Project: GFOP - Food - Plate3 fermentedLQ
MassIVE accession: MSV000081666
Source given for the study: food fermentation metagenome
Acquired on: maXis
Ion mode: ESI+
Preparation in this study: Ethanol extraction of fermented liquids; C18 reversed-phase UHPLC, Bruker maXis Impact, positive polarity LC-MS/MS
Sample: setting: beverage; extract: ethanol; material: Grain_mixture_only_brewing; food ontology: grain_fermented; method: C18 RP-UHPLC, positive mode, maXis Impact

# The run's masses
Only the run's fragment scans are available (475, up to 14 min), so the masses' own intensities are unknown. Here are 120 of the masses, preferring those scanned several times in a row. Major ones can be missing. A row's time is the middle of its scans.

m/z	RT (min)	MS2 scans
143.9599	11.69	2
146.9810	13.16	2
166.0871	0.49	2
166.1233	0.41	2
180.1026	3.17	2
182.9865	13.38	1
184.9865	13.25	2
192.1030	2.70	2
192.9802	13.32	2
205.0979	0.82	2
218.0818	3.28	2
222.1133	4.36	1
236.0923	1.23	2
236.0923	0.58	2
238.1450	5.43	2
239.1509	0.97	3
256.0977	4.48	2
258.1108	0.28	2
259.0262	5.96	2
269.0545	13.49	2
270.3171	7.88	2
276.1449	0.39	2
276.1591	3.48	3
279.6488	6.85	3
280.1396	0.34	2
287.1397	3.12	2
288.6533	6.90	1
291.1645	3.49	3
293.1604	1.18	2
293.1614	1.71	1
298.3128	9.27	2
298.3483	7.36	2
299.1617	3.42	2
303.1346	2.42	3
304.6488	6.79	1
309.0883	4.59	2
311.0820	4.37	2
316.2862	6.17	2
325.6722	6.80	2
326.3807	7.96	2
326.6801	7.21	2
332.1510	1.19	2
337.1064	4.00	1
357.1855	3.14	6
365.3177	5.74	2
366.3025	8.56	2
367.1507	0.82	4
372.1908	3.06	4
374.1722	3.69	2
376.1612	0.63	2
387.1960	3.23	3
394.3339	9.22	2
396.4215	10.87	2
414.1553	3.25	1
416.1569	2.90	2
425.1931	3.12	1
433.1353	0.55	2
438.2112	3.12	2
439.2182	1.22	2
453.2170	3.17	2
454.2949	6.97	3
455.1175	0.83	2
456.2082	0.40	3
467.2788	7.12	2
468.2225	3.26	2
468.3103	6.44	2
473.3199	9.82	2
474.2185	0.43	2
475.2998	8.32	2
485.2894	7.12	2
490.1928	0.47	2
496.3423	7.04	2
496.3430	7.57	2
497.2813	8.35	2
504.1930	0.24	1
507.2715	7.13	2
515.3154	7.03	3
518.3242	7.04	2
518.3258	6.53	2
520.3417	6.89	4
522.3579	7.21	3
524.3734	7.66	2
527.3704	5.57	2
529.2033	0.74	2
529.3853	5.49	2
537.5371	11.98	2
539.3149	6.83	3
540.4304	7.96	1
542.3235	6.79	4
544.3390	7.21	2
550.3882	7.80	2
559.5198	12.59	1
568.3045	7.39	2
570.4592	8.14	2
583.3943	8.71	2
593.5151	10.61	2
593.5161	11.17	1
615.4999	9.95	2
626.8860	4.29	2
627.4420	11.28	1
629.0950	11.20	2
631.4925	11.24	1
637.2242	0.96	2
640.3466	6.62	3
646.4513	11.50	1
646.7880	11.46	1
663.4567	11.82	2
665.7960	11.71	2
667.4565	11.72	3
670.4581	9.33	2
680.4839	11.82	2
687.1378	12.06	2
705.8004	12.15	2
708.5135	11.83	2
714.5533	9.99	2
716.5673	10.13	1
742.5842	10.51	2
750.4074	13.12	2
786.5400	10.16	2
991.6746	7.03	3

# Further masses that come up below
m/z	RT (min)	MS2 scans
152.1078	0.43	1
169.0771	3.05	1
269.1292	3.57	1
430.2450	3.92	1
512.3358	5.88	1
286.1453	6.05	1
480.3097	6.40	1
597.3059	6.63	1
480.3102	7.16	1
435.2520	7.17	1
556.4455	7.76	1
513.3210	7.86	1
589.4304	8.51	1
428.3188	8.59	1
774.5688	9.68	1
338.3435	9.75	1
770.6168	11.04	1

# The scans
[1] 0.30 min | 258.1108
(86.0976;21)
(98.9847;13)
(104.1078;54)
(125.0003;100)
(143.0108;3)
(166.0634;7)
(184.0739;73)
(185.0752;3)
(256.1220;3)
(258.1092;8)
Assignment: Level 2: Glycero-3-phosphocholine | C8H20NO6P | [M+H]+ | C[N+](C)(C)CCOP(=O)([O-])OCC(O)CO. Belongs to Glycerophospholipids.
Peak assignments:
- m/z 86.0976 C5H12N+
- m/z 98.9847 H4O4P+
- m/z 104.1078 C5H14NO+ choline
- m/z 125.0003 C2H6O4P+
- m/z 166.0634 C5H13NO3P+ (*P(=O)([O-])OCC[N+](C)(C)C)
- m/z 184.0739 C5H15NO4P+ phosphocholine head group
- m/z 258.1092 precursor

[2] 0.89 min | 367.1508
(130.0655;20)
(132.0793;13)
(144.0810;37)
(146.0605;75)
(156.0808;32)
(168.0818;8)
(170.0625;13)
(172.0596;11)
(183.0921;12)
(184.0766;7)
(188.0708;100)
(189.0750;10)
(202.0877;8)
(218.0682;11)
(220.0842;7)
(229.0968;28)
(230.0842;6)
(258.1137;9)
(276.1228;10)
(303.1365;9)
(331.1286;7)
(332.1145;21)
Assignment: [M+H]+ of C17H22N2O7. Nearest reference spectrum 1-beta-D-Glucopyranosyl-L-tryptophan, NC(Cc1cn(C2OC(CO)C(O)C(O)C2O)c2ccccc12)C(=O)O; the fit is partial, so an isomer is as likely. (Nucleosides, nucleotides, and analogues / Nucleoside and nucleotide analogues).
Peak assignments:
- m/z 130.0655 C9H8N+
- m/z 144.0810 C10H10N+
- m/z 146.0605 C9H8NO+
- m/z 168.0818 C12H10N+
- m/z 183.0921 C12H11N2+
- m/z 184.0766 C12H10NO+
- m/z 188.0708 C11H10NO2+
- m/z 202.0877 C12H12NO2+
- m/z 218.0682 C8H12NO6+
- m/z 220.0842 C8H14NO6+
- m/z 229.0968 C10H15NO5+•
- m/z 258.1137 C15H16NO3+
- m/z 303.1365 C16H19N2O4+ (CH2O2 + H2O lost)
- m/z 332.1145 C17H18NO6+ (H2O + NH3 lost)

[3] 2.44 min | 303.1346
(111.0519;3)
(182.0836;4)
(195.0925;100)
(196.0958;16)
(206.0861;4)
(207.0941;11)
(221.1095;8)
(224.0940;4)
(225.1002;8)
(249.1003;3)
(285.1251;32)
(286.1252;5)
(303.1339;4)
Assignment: [M+H]+ of C16H18N2O4; best candidate, uncertain: Aspergillspin B, OCC(O)C(O)CC(O)c1nccc2c1[nH]c1ccccc12. Confidence 0.63. Likely class: Harmala alkaloids.
Peak assignments:
- m/z 195.0925 C13H11N2+
- m/z 207.0941 C14H11N2+
- m/z 221.1095 C15H13N2+
- m/z 224.0940 C11H14NO4+ (C5H5N lost)
- m/z 285.1251 C16H17N2O3+ (H2O lost)
- m/z 303.1339 precursor
Chance of each structure for C16H18N2O4 [M+H]+:
- Aspergillspin B, OCC(O)C(O)CC(O)c1nccc2c1[nH]c1ccccc12 (63%)
- something else (37%)

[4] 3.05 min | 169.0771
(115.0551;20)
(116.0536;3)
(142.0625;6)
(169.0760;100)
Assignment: [M+H]+ of C11H8N2; best candidate, uncertain: Norharman, c1ccc2c(c1)[nH]c1cnccc12. Confidence 0.54. Likely class: Indoles and derivatives.
Peak assignments:
- m/z 115.0551 C9H7+ (C2H2N2 lost)
- m/z 169.0760 precursor
Chance of each structure for C11H8N2 [M+H]+:
- Norharman, c1ccc2c(c1)[nH]c1cnccc12 (54%)
- 5-Carboline, c1ccc2c(c1)[nH]c1ccncc12 (4%)
- something else (42%)

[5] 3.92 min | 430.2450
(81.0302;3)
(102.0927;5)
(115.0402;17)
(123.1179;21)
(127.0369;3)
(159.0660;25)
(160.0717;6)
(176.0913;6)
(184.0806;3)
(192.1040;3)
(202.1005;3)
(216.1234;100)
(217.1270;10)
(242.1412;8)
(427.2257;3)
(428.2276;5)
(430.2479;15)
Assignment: Likely COC(=O)CCC(=O)OCCN1C(C)(C)CC(OC(=O)CCC(=O)OC)CC1(C)C (C21H35NO8, [M+H]+). Confidence 0.77. Likely class: Carboxylic acids and derivatives.
Peak assignments:
- m/z 102.0927 C5H12NO+
- m/z 115.0402 C5H7O3+ (*C(=O)CCC(=O)OC)
- m/z 123.1179 C9H15+
- m/z 159.0660 C7H11O4+ (*CCOC(=O)CCC(=O)OC)
- m/z 216.1234 C10H18NO4+
- m/z 242.1412 C12H20NO4+
- m/z 430.2479 precursor
Chance of each structure for C21H35NO8 [M+H]+:
- COC(=O)CCC(=O)OCCN1C(C)(C)CC(OC(=O)CCC(=O)OC)CC1(C)C (77%)
- something else (23%)

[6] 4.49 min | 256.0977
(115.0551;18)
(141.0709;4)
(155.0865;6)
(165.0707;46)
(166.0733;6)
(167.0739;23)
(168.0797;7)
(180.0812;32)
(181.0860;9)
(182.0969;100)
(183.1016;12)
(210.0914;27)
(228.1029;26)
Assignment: [M+H]+ of C15H13NO3; best candidate, uncertain: O=Cc1ccc2n1C(Cc1ccccc1)C(=O)OC2. Confidence 0.63.
Peak assignments:
- m/z 115.0551 C9H7+
- m/z 155.0865 C12H11+
- m/z 165.0707 C13H9+ (C2H5NO3 lost)
- m/z 167.0739 C12H9N+•
- m/z 180.0812 C13H10N+ (C2H4O3 lost)
- m/z 182.0969 C13H12N+ (C2H2O3 lost)
- m/z 228.1029 C14H14NO2+ (CO lost)
Chance of each structure for C15H13NO3 [M+H]+:
- O=Cc1ccc2n1C(Cc1ccccc1)C(=O)OC2 (63%)
- O=C(O)Cc1cc2c([nH]1)C(=O)c1ccccc1CC2 (4%)
- something else (33%)

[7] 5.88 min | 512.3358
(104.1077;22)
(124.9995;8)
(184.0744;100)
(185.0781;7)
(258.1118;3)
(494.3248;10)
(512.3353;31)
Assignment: Tentatively the lipid LPC 16:0;O (C24H50NO8P, [M+H]+). Confidence 0.96.
Peak assignments:
- m/z 104.1077 C5H14NO+
- m/z 184.0744 C5H15NO4P+
- m/z 494.3248 C24H49NO7P+ (H2O lost)
- m/z 512.3353 precursor

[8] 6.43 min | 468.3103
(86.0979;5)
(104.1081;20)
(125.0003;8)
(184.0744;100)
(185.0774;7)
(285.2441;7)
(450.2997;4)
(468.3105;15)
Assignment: Level 3: LPC 14:0 | C22H46NO7P | [M+H]+. Branching and the place of the chain on the backbone are not determined.
Peak assignments:
- m/z 86.0979 C5H12N+
- m/z 104.1081 C5H14NO+
- m/z 125.0003 C2H6O4P+
- m/z 184.0744 C5H15NO4P+
- m/z 285.2441 C17H33O3+
- m/z 450.2997 C22H45NO6P+ (H2O lost)
- m/z 468.3105 precursor

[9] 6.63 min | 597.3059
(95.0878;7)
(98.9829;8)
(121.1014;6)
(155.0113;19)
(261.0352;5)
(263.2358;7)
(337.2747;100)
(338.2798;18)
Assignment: Tentatively the lipid LPI 18:2 (C27H49O12P, [M+H]+). Confidence 0.66.
Peak assignments:
- m/z 121.1014 C9H13+
- m/z 155.0113 C3H8O5P+
- m/z 337.2747 C21H37O3+

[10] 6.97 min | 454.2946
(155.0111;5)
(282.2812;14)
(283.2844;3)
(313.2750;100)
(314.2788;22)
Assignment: Lipid: LPE 16:0 (C21H44NO7P, [M+H]+).
Peak assignments:
- m/z 155.0111 C3H8O5P+
- m/z 282.2812 C18H36NO+
- m/z 313.2750 C19H37O3+

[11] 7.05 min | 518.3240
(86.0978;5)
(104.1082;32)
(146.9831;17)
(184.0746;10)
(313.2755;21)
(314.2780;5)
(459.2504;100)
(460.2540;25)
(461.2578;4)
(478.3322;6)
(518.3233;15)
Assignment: [M+Na]+ of C24H50NO7P. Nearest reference: LPC 16:0; the fit is partial. (lysophosphatidylcholine).
Peak assignments:
- m/z 86.0978 C5H12N+
- m/z 104.1082 C5H14NO+
- m/z 146.9831 C2H5NaO4P+
- m/z 313.2755 C19H37O3+
- m/z 459.2504 C21H41NaO7P+ (C3H9N lost)

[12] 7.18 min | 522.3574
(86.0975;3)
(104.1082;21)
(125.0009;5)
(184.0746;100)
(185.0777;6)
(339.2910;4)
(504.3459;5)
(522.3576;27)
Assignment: LPC 18:1, C26H52NO7P, [M+H]+; lysophosphatidylcholine by its class-specific fragments.
Peak assignments:
- m/z 104.1082 C5H14NO+
- m/z 125.0009 C2H6O4P+
- m/z 184.0746 C5H15NO4P+
- m/z 339.2910 C21H39O3+
- m/z 504.3459 C26H51NO6P+ (H2O lost)
- m/z 522.3576 precursor

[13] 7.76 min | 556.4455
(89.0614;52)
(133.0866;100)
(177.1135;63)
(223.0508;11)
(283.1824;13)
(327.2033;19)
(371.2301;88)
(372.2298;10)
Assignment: [M+NH4]+ of C28H58O9; probably Octaethylene glycol monododecyl ether, CCCCCCCCCCCCOCCOCCOCCOCCOCCOCCOCCOCCO or a near isomer. Confidence 0.74. Likely class: Organooxygen compounds.
Peak assignments:
- m/z 133.0866 C6H13O3+
- m/z 177.1135 C8H17O4+
- m/z 327.2033 C14H31O8+
- m/z 371.2301 C16H35O9+

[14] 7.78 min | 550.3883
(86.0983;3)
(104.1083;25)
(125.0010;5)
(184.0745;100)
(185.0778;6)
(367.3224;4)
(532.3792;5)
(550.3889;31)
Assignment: lysophosphatidylcholine; LPC 20:1; C28H56NO7P; [M+H]+.
Peak assignments:
- m/z 104.1083 C5H14NO+
- m/z 125.0010 C2H6O4P+
- m/z 184.0745 C5H15NO4P+
- m/z 532.3792 C28H55NO6P+ (H2O lost)
- m/z 550.3889 precursor

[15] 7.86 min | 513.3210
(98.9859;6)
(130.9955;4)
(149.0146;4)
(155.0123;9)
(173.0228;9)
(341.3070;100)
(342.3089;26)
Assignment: Likely the lipid LPG 18:0 (C24H49O9P, [M+H]+). Confidence 0.74.
Peak assignments:
- m/z 155.0123 C3H8O5P+
- m/z 173.0228 C3H10O6P+
- m/z 341.3070 C21H41O3+

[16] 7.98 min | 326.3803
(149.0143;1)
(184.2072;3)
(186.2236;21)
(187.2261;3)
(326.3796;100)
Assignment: [M]+ of C22H48N: Didecyl-dimethylammonium, CCCCCCCCCC[N+](C)(C)CCCCCCCCCC, or an isomer much like it. Confidence 0.96. Likely class: Organonitrogen compounds.
Peak assignments:
- m/z 184.2072 C12H26N+
- m/z 186.2236 C12H28N+
- m/z 326.3796 precursor

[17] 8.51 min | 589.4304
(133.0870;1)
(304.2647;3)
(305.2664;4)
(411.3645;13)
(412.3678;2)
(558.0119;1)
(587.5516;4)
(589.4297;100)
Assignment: Tentatively CCCCCCCCCCCCCCOCCOCCOCCOCCOCCOCCOCCOCCO or a related isomer (C30H62O9, [M+Na]+). Confidence 0.54. Likely class: Organooxygen compounds. This ion alone may not settle the call.
Peak assignments:
- m/z 133.0870 C6H13O3+
- m/z 589.4297 precursor

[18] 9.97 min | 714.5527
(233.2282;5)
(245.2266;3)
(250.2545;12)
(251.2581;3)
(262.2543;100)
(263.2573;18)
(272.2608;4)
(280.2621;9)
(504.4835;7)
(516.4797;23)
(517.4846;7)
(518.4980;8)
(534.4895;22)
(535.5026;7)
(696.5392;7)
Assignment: Tentatively the lipid HexCer 34:2;O3 (C40H75NO9, [M+H]+). Confidence 0.53.
Peak assignments:
- m/z 233.2282 C17H29+
- m/z 250.2545 C17H32N+
- m/z 262.2543 C18H32N+
- m/z 504.4835 C33H62NO2+
- m/z 516.4797 C34H62NO2+
- m/z 518.4980 C34H64NO2+
- m/z 534.4895 C34H64NO3+

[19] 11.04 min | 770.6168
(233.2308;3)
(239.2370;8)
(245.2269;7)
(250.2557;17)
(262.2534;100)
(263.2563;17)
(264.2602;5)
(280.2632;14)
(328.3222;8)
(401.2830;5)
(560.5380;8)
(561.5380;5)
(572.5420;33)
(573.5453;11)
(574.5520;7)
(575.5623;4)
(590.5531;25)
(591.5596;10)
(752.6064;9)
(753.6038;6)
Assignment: Lipid HexCer 38:2;O3 (C44H83NO9, [M+H]+); chains and positions are not fixed. Confidence 0.98.
Peak assignments:
- m/z 245.2269 C18H29+
- m/z 250.2557 C17H32N+
- m/z 262.2534 C18H32N+
- m/z 328.3222 C20H42NO2+
- m/z 572.5420 C38H70NO2+
- m/z 590.5531 C38H72NO3+
- m/z 752.6064 C44H82NO8+ (H2O lost)

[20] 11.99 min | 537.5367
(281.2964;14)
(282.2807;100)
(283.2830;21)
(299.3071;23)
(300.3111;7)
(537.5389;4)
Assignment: Tentatively N-[2-(hexadecanoylamino)ethyl]hexadecanamide, CCCCCCCCCCCCCCCC(=O)NCCNC(=O)CCCCCCCCCCCCCCC or a related isomer (C34H68N2O2, [M+H]+). Confidence 0.68. Likely class: Fatty Acyls.
Peak assignments:
- m/z 281.2964 C18H37N2+
- m/z 282.2807 C18H36NO+
- m/z 299.3071 C18H39N2O+
- m/z 537.5389 precursor

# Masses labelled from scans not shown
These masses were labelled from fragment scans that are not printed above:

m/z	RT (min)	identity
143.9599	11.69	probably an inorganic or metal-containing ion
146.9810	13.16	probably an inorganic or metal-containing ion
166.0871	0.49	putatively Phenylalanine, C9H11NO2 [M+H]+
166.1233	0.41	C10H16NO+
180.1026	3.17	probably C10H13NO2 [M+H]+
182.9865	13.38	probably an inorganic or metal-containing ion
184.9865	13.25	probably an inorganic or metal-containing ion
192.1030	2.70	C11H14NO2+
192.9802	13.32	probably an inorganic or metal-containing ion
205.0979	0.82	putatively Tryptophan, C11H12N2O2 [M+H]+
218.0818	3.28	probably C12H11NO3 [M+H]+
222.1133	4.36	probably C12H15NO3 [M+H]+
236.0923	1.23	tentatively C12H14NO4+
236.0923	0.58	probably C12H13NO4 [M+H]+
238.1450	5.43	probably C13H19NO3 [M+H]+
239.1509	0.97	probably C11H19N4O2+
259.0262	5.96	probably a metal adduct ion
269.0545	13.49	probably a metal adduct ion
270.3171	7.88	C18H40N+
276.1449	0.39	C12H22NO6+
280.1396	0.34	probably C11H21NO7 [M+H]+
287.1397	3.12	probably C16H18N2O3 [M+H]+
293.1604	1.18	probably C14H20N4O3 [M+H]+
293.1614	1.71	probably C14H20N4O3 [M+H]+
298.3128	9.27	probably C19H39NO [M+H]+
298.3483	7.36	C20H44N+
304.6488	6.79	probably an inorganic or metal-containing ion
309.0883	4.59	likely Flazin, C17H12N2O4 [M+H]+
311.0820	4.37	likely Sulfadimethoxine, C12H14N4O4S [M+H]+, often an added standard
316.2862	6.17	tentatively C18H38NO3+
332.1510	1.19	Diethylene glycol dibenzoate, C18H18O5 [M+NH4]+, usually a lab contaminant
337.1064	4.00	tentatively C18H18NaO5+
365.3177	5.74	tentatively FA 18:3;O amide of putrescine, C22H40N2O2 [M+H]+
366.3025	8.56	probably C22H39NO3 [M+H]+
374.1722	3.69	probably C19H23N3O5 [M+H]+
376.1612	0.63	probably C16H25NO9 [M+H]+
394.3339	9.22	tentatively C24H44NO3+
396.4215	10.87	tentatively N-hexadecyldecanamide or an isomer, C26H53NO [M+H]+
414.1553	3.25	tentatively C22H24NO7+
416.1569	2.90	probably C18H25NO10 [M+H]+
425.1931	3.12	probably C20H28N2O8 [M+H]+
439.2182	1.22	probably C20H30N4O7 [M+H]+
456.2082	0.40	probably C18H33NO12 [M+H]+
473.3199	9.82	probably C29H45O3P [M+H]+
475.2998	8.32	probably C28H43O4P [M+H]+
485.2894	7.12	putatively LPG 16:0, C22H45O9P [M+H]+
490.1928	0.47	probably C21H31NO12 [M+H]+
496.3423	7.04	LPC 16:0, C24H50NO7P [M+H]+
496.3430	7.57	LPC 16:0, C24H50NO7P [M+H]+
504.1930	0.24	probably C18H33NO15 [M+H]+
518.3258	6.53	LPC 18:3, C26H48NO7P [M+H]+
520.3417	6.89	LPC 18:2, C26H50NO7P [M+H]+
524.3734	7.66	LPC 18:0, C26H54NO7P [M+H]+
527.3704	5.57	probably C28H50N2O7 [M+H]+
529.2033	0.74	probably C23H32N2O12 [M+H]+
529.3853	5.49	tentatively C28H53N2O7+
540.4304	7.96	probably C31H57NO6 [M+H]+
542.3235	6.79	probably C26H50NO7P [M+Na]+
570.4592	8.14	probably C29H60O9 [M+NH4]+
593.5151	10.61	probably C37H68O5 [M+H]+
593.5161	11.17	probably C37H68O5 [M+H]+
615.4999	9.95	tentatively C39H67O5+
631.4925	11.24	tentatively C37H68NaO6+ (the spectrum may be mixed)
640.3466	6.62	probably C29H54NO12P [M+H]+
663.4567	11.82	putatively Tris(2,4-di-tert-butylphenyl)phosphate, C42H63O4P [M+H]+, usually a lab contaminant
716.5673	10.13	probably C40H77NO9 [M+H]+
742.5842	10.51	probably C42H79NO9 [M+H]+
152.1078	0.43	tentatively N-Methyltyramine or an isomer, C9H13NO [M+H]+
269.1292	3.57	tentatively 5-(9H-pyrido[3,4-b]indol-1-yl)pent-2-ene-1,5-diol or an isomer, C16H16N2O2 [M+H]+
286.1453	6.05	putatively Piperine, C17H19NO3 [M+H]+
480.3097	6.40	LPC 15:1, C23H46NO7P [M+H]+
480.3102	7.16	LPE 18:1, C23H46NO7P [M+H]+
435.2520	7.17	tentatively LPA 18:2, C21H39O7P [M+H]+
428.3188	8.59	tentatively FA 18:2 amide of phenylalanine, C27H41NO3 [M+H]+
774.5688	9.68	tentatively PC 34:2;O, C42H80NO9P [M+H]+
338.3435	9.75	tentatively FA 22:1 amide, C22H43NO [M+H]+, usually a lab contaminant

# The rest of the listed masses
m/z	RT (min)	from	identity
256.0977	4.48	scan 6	tentatively O=Cc1ccc2n1C(Cc1ccccc1)C(=O)OC2, C15H13NO3 [M+H]+
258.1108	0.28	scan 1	putatively Glycero-3-phosphocholine, C8H20NO6P [M+H]+
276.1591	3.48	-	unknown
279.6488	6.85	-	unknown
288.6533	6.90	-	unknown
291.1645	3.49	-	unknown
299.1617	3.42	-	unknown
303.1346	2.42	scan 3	tentatively Aspergillspin B, C16H18N2O4 [M+H]+
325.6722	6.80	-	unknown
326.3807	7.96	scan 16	Didecyl-dimethylammonium or an isomer, C22H48N [M]+, usually a lab contaminant
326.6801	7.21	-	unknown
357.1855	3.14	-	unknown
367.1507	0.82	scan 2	tentatively 1-beta-D-Glucopyranosyl-L-tryptophan or an isomer, C17H22N2O7 [M+H]+
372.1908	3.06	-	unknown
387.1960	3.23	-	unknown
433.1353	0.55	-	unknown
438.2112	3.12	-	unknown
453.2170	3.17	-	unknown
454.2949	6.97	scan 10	LPE 16:0, C21H44NO7P [M+H]+
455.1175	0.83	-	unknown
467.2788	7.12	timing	probably [M+H-H2O]+ of the molecule that gives 485.2894 (putatively LPG 16:0)
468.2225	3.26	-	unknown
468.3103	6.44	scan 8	LPC 14:0, C22H46NO7P [M+H]+
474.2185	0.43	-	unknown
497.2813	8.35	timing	probably [M+Na]+ of the molecule that gives 475.2998 (C28H43O4P)
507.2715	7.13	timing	probably [M+Na]+ of the molecule that gives 485.2894 (putatively LPG 16:0)
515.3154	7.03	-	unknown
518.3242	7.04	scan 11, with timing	probably [M+Na]+ of the molecule that gives 496.3423 (LPC 16:0)
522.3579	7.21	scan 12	LPC 18:1, C26H52NO7P [M+H]+
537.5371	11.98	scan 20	tentatively N-[2-(hexadecanoylamino)ethyl]hexadecanamide or an isomer, C34H68N2O2 [M+H]+, usually a lab contaminant
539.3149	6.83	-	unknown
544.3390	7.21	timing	probably [M+Na]+ of the molecule that gives 522.3579 (LPC 18:1)
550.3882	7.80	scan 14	LPC 20:1, C28H56NO7P [M+H]+
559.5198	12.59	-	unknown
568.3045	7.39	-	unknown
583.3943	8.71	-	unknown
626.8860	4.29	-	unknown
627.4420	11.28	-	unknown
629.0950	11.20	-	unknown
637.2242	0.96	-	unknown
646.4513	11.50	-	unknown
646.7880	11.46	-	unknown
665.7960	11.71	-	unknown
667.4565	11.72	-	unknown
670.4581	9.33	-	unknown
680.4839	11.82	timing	probably [M+NH4]+ of the molecule that gives 663.4567 (putatively Tris(2,4-di-tert-butylphenyl)phosphate), usually a lab contaminant
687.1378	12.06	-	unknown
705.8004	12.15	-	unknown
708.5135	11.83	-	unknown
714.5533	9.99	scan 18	tentatively HexCer 34:2;O3, C40H75NO9 [M+H]+
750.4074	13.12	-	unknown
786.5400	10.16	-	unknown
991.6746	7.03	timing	probably [2M+H]+ of the molecule that gives 496.3423 (LPC 16:0)
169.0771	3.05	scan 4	tentatively Norharman, C11H8N2 [M+H]+
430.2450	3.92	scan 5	likely COC(=O)CCC(=O)OCCN1C(C)(C)CC(OC(=O)CCC(=O)OC)CC1(C)C, C21H35NO8 [M+H]+, usually a lab contaminant
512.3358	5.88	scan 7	tentatively LPC 16:0;O, C24H50NO8P [M+H]+
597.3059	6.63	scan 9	tentatively LPI 18:2, C27H49O12P [M+H]+
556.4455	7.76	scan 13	likely Octaethylene glycol monododecyl ether or an isomer, C28H58O9 [M+NH4]+, usually a lab contaminant
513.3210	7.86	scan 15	likely LPG 18:0, C24H49O9P [M+H]+
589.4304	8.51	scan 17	tentatively CCCCCCCCCCCCCCOCCOCCOCCOCCOCCOCCOCCOCCO or an isomer, C30H62O9 [M+Na]+, usually a lab contaminant
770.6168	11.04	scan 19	HexCer 38:2;O3, C44H83NO9 [M+H]+

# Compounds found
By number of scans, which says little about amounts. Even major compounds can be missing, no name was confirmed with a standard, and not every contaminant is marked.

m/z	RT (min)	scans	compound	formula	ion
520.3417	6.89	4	LPC 18:2	C26H50NO7P	[M+H]+
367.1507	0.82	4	tentatively 1-beta-D-Glucopyranosyl-L-tryptophan or an isomer	C17H22N2O7	[M+H]+
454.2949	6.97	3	LPE 16:0	C21H44NO7P	[M+H]+
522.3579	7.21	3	LPC 18:1	C26H52NO7P	[M+H]+
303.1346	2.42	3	tentatively Aspergillspin B	C16H18N2O4	[M+H]+
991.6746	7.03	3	LPC 16:0	C24H50NO7P	probably [2M+H]+
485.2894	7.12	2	putatively LPG 16:0	C22H45O9P	[M+H]+
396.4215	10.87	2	tentatively N-hexadecyldecanamide or an isomer	C26H53NO	[M+H]+
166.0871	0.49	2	putatively Phenylalanine	C9H11NO2	[M+H]+
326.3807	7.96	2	Didecyl-dimethylammonium or an isomer, usually a lab contaminant	C22H48N	[M]+
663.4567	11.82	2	putatively Tris(2,4-di-tert-butylphenyl)phosphate, usually a lab contaminant	C42H63O4P	[M+H]+
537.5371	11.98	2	tentatively N-[2-(hexadecanoylamino)ethyl]hexadecanamide or an isomer, usually a lab contaminant	C34H68N2O2	[M+H]+
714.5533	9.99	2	tentatively HexCer 34:2;O3	C40H75NO9	[M+H]+
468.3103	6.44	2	LPC 14:0	C22H46NO7P	[M+H]+
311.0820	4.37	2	likely Sulfadimethoxine, often an added standard	C12H14N4O4S	[M+H]+
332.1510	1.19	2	Diethylene glycol dibenzoate, usually a lab contaminant	C18H18O5	[M+NH4]+
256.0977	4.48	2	tentatively O=Cc1ccc2n1C(Cc1ccccc1)C(=O)OC2	C15H13NO3	[M+H]+
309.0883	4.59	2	likely Flazin	C17H12N2O4	[M+H]+
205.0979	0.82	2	putatively Tryptophan	C11H12N2O2	[M+H]+
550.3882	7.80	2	LPC 20:1	C28H56NO7P	[M+H]+
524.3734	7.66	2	LPC 18:0	C26H54NO7P	[M+H]+
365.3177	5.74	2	tentatively FA 18:3;O amide of putrescine	C22H40N2O2	[M+H]+
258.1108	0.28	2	putatively Glycero-3-phosphocholine	C8H20NO6P	[M+H]+
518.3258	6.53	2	LPC 18:3	C26H48NO7P	[M+H]+
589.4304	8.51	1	tentatively CCCCCCCCCCCCCCOCCOCCOCCOCCOCCOCCOCCOCCO or an isomer, usually a lab contaminant	C30H62O9	[M+Na]+
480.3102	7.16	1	LPE 18:1	C23H46NO7P	[M+H]+
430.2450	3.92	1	likely COC(=O)CCC(=O)OCCN1C(C)(C)CC(OC(=O)CCC(=O)OC)CC1(C)C, usually a lab contaminant	C21H35NO8	[M+H]+
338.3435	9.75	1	tentatively FA 22:1 amide, usually a lab contaminant	C22H43NO	[M+H]+
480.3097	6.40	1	LPC 15:1	C23H46NO7P	[M+H]+
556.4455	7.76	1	likely Octaethylene glycol monododecyl ether or an isomer, usually a lab contaminant	C28H58O9	[M+NH4]+
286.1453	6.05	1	putatively Piperine	C17H19NO3	[M+H]+
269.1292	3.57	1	tentatively 5-(9H-pyrido[3,4-b]indol-1-yl)pent-2-ene-1,5-diol or an isomer	C16H16N2O2	[M+H]+
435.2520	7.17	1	tentatively LPA 18:2	C21H39O7P	[M+H]+
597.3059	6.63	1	tentatively LPI 18:2	C27H49O12P	[M+H]+
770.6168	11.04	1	HexCer 38:2;O3	C44H83NO9	[M+H]+
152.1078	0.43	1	tentatively N-Methyltyramine or an isomer	C9H13NO	[M+H]+
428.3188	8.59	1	tentatively FA 18:2 amide of phenylalanine	C27H41NO3	[M+H]+
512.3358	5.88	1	tentatively LPC 16:0;O	C24H50NO8P	[M+H]+
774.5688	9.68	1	tentatively PC 34:2;O	C42H80NO9P	[M+H]+
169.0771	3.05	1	tentatively Norharman	C11H8N2	[M+H]+
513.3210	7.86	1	likely LPG 18:0	C24H49O9P	[M+H]+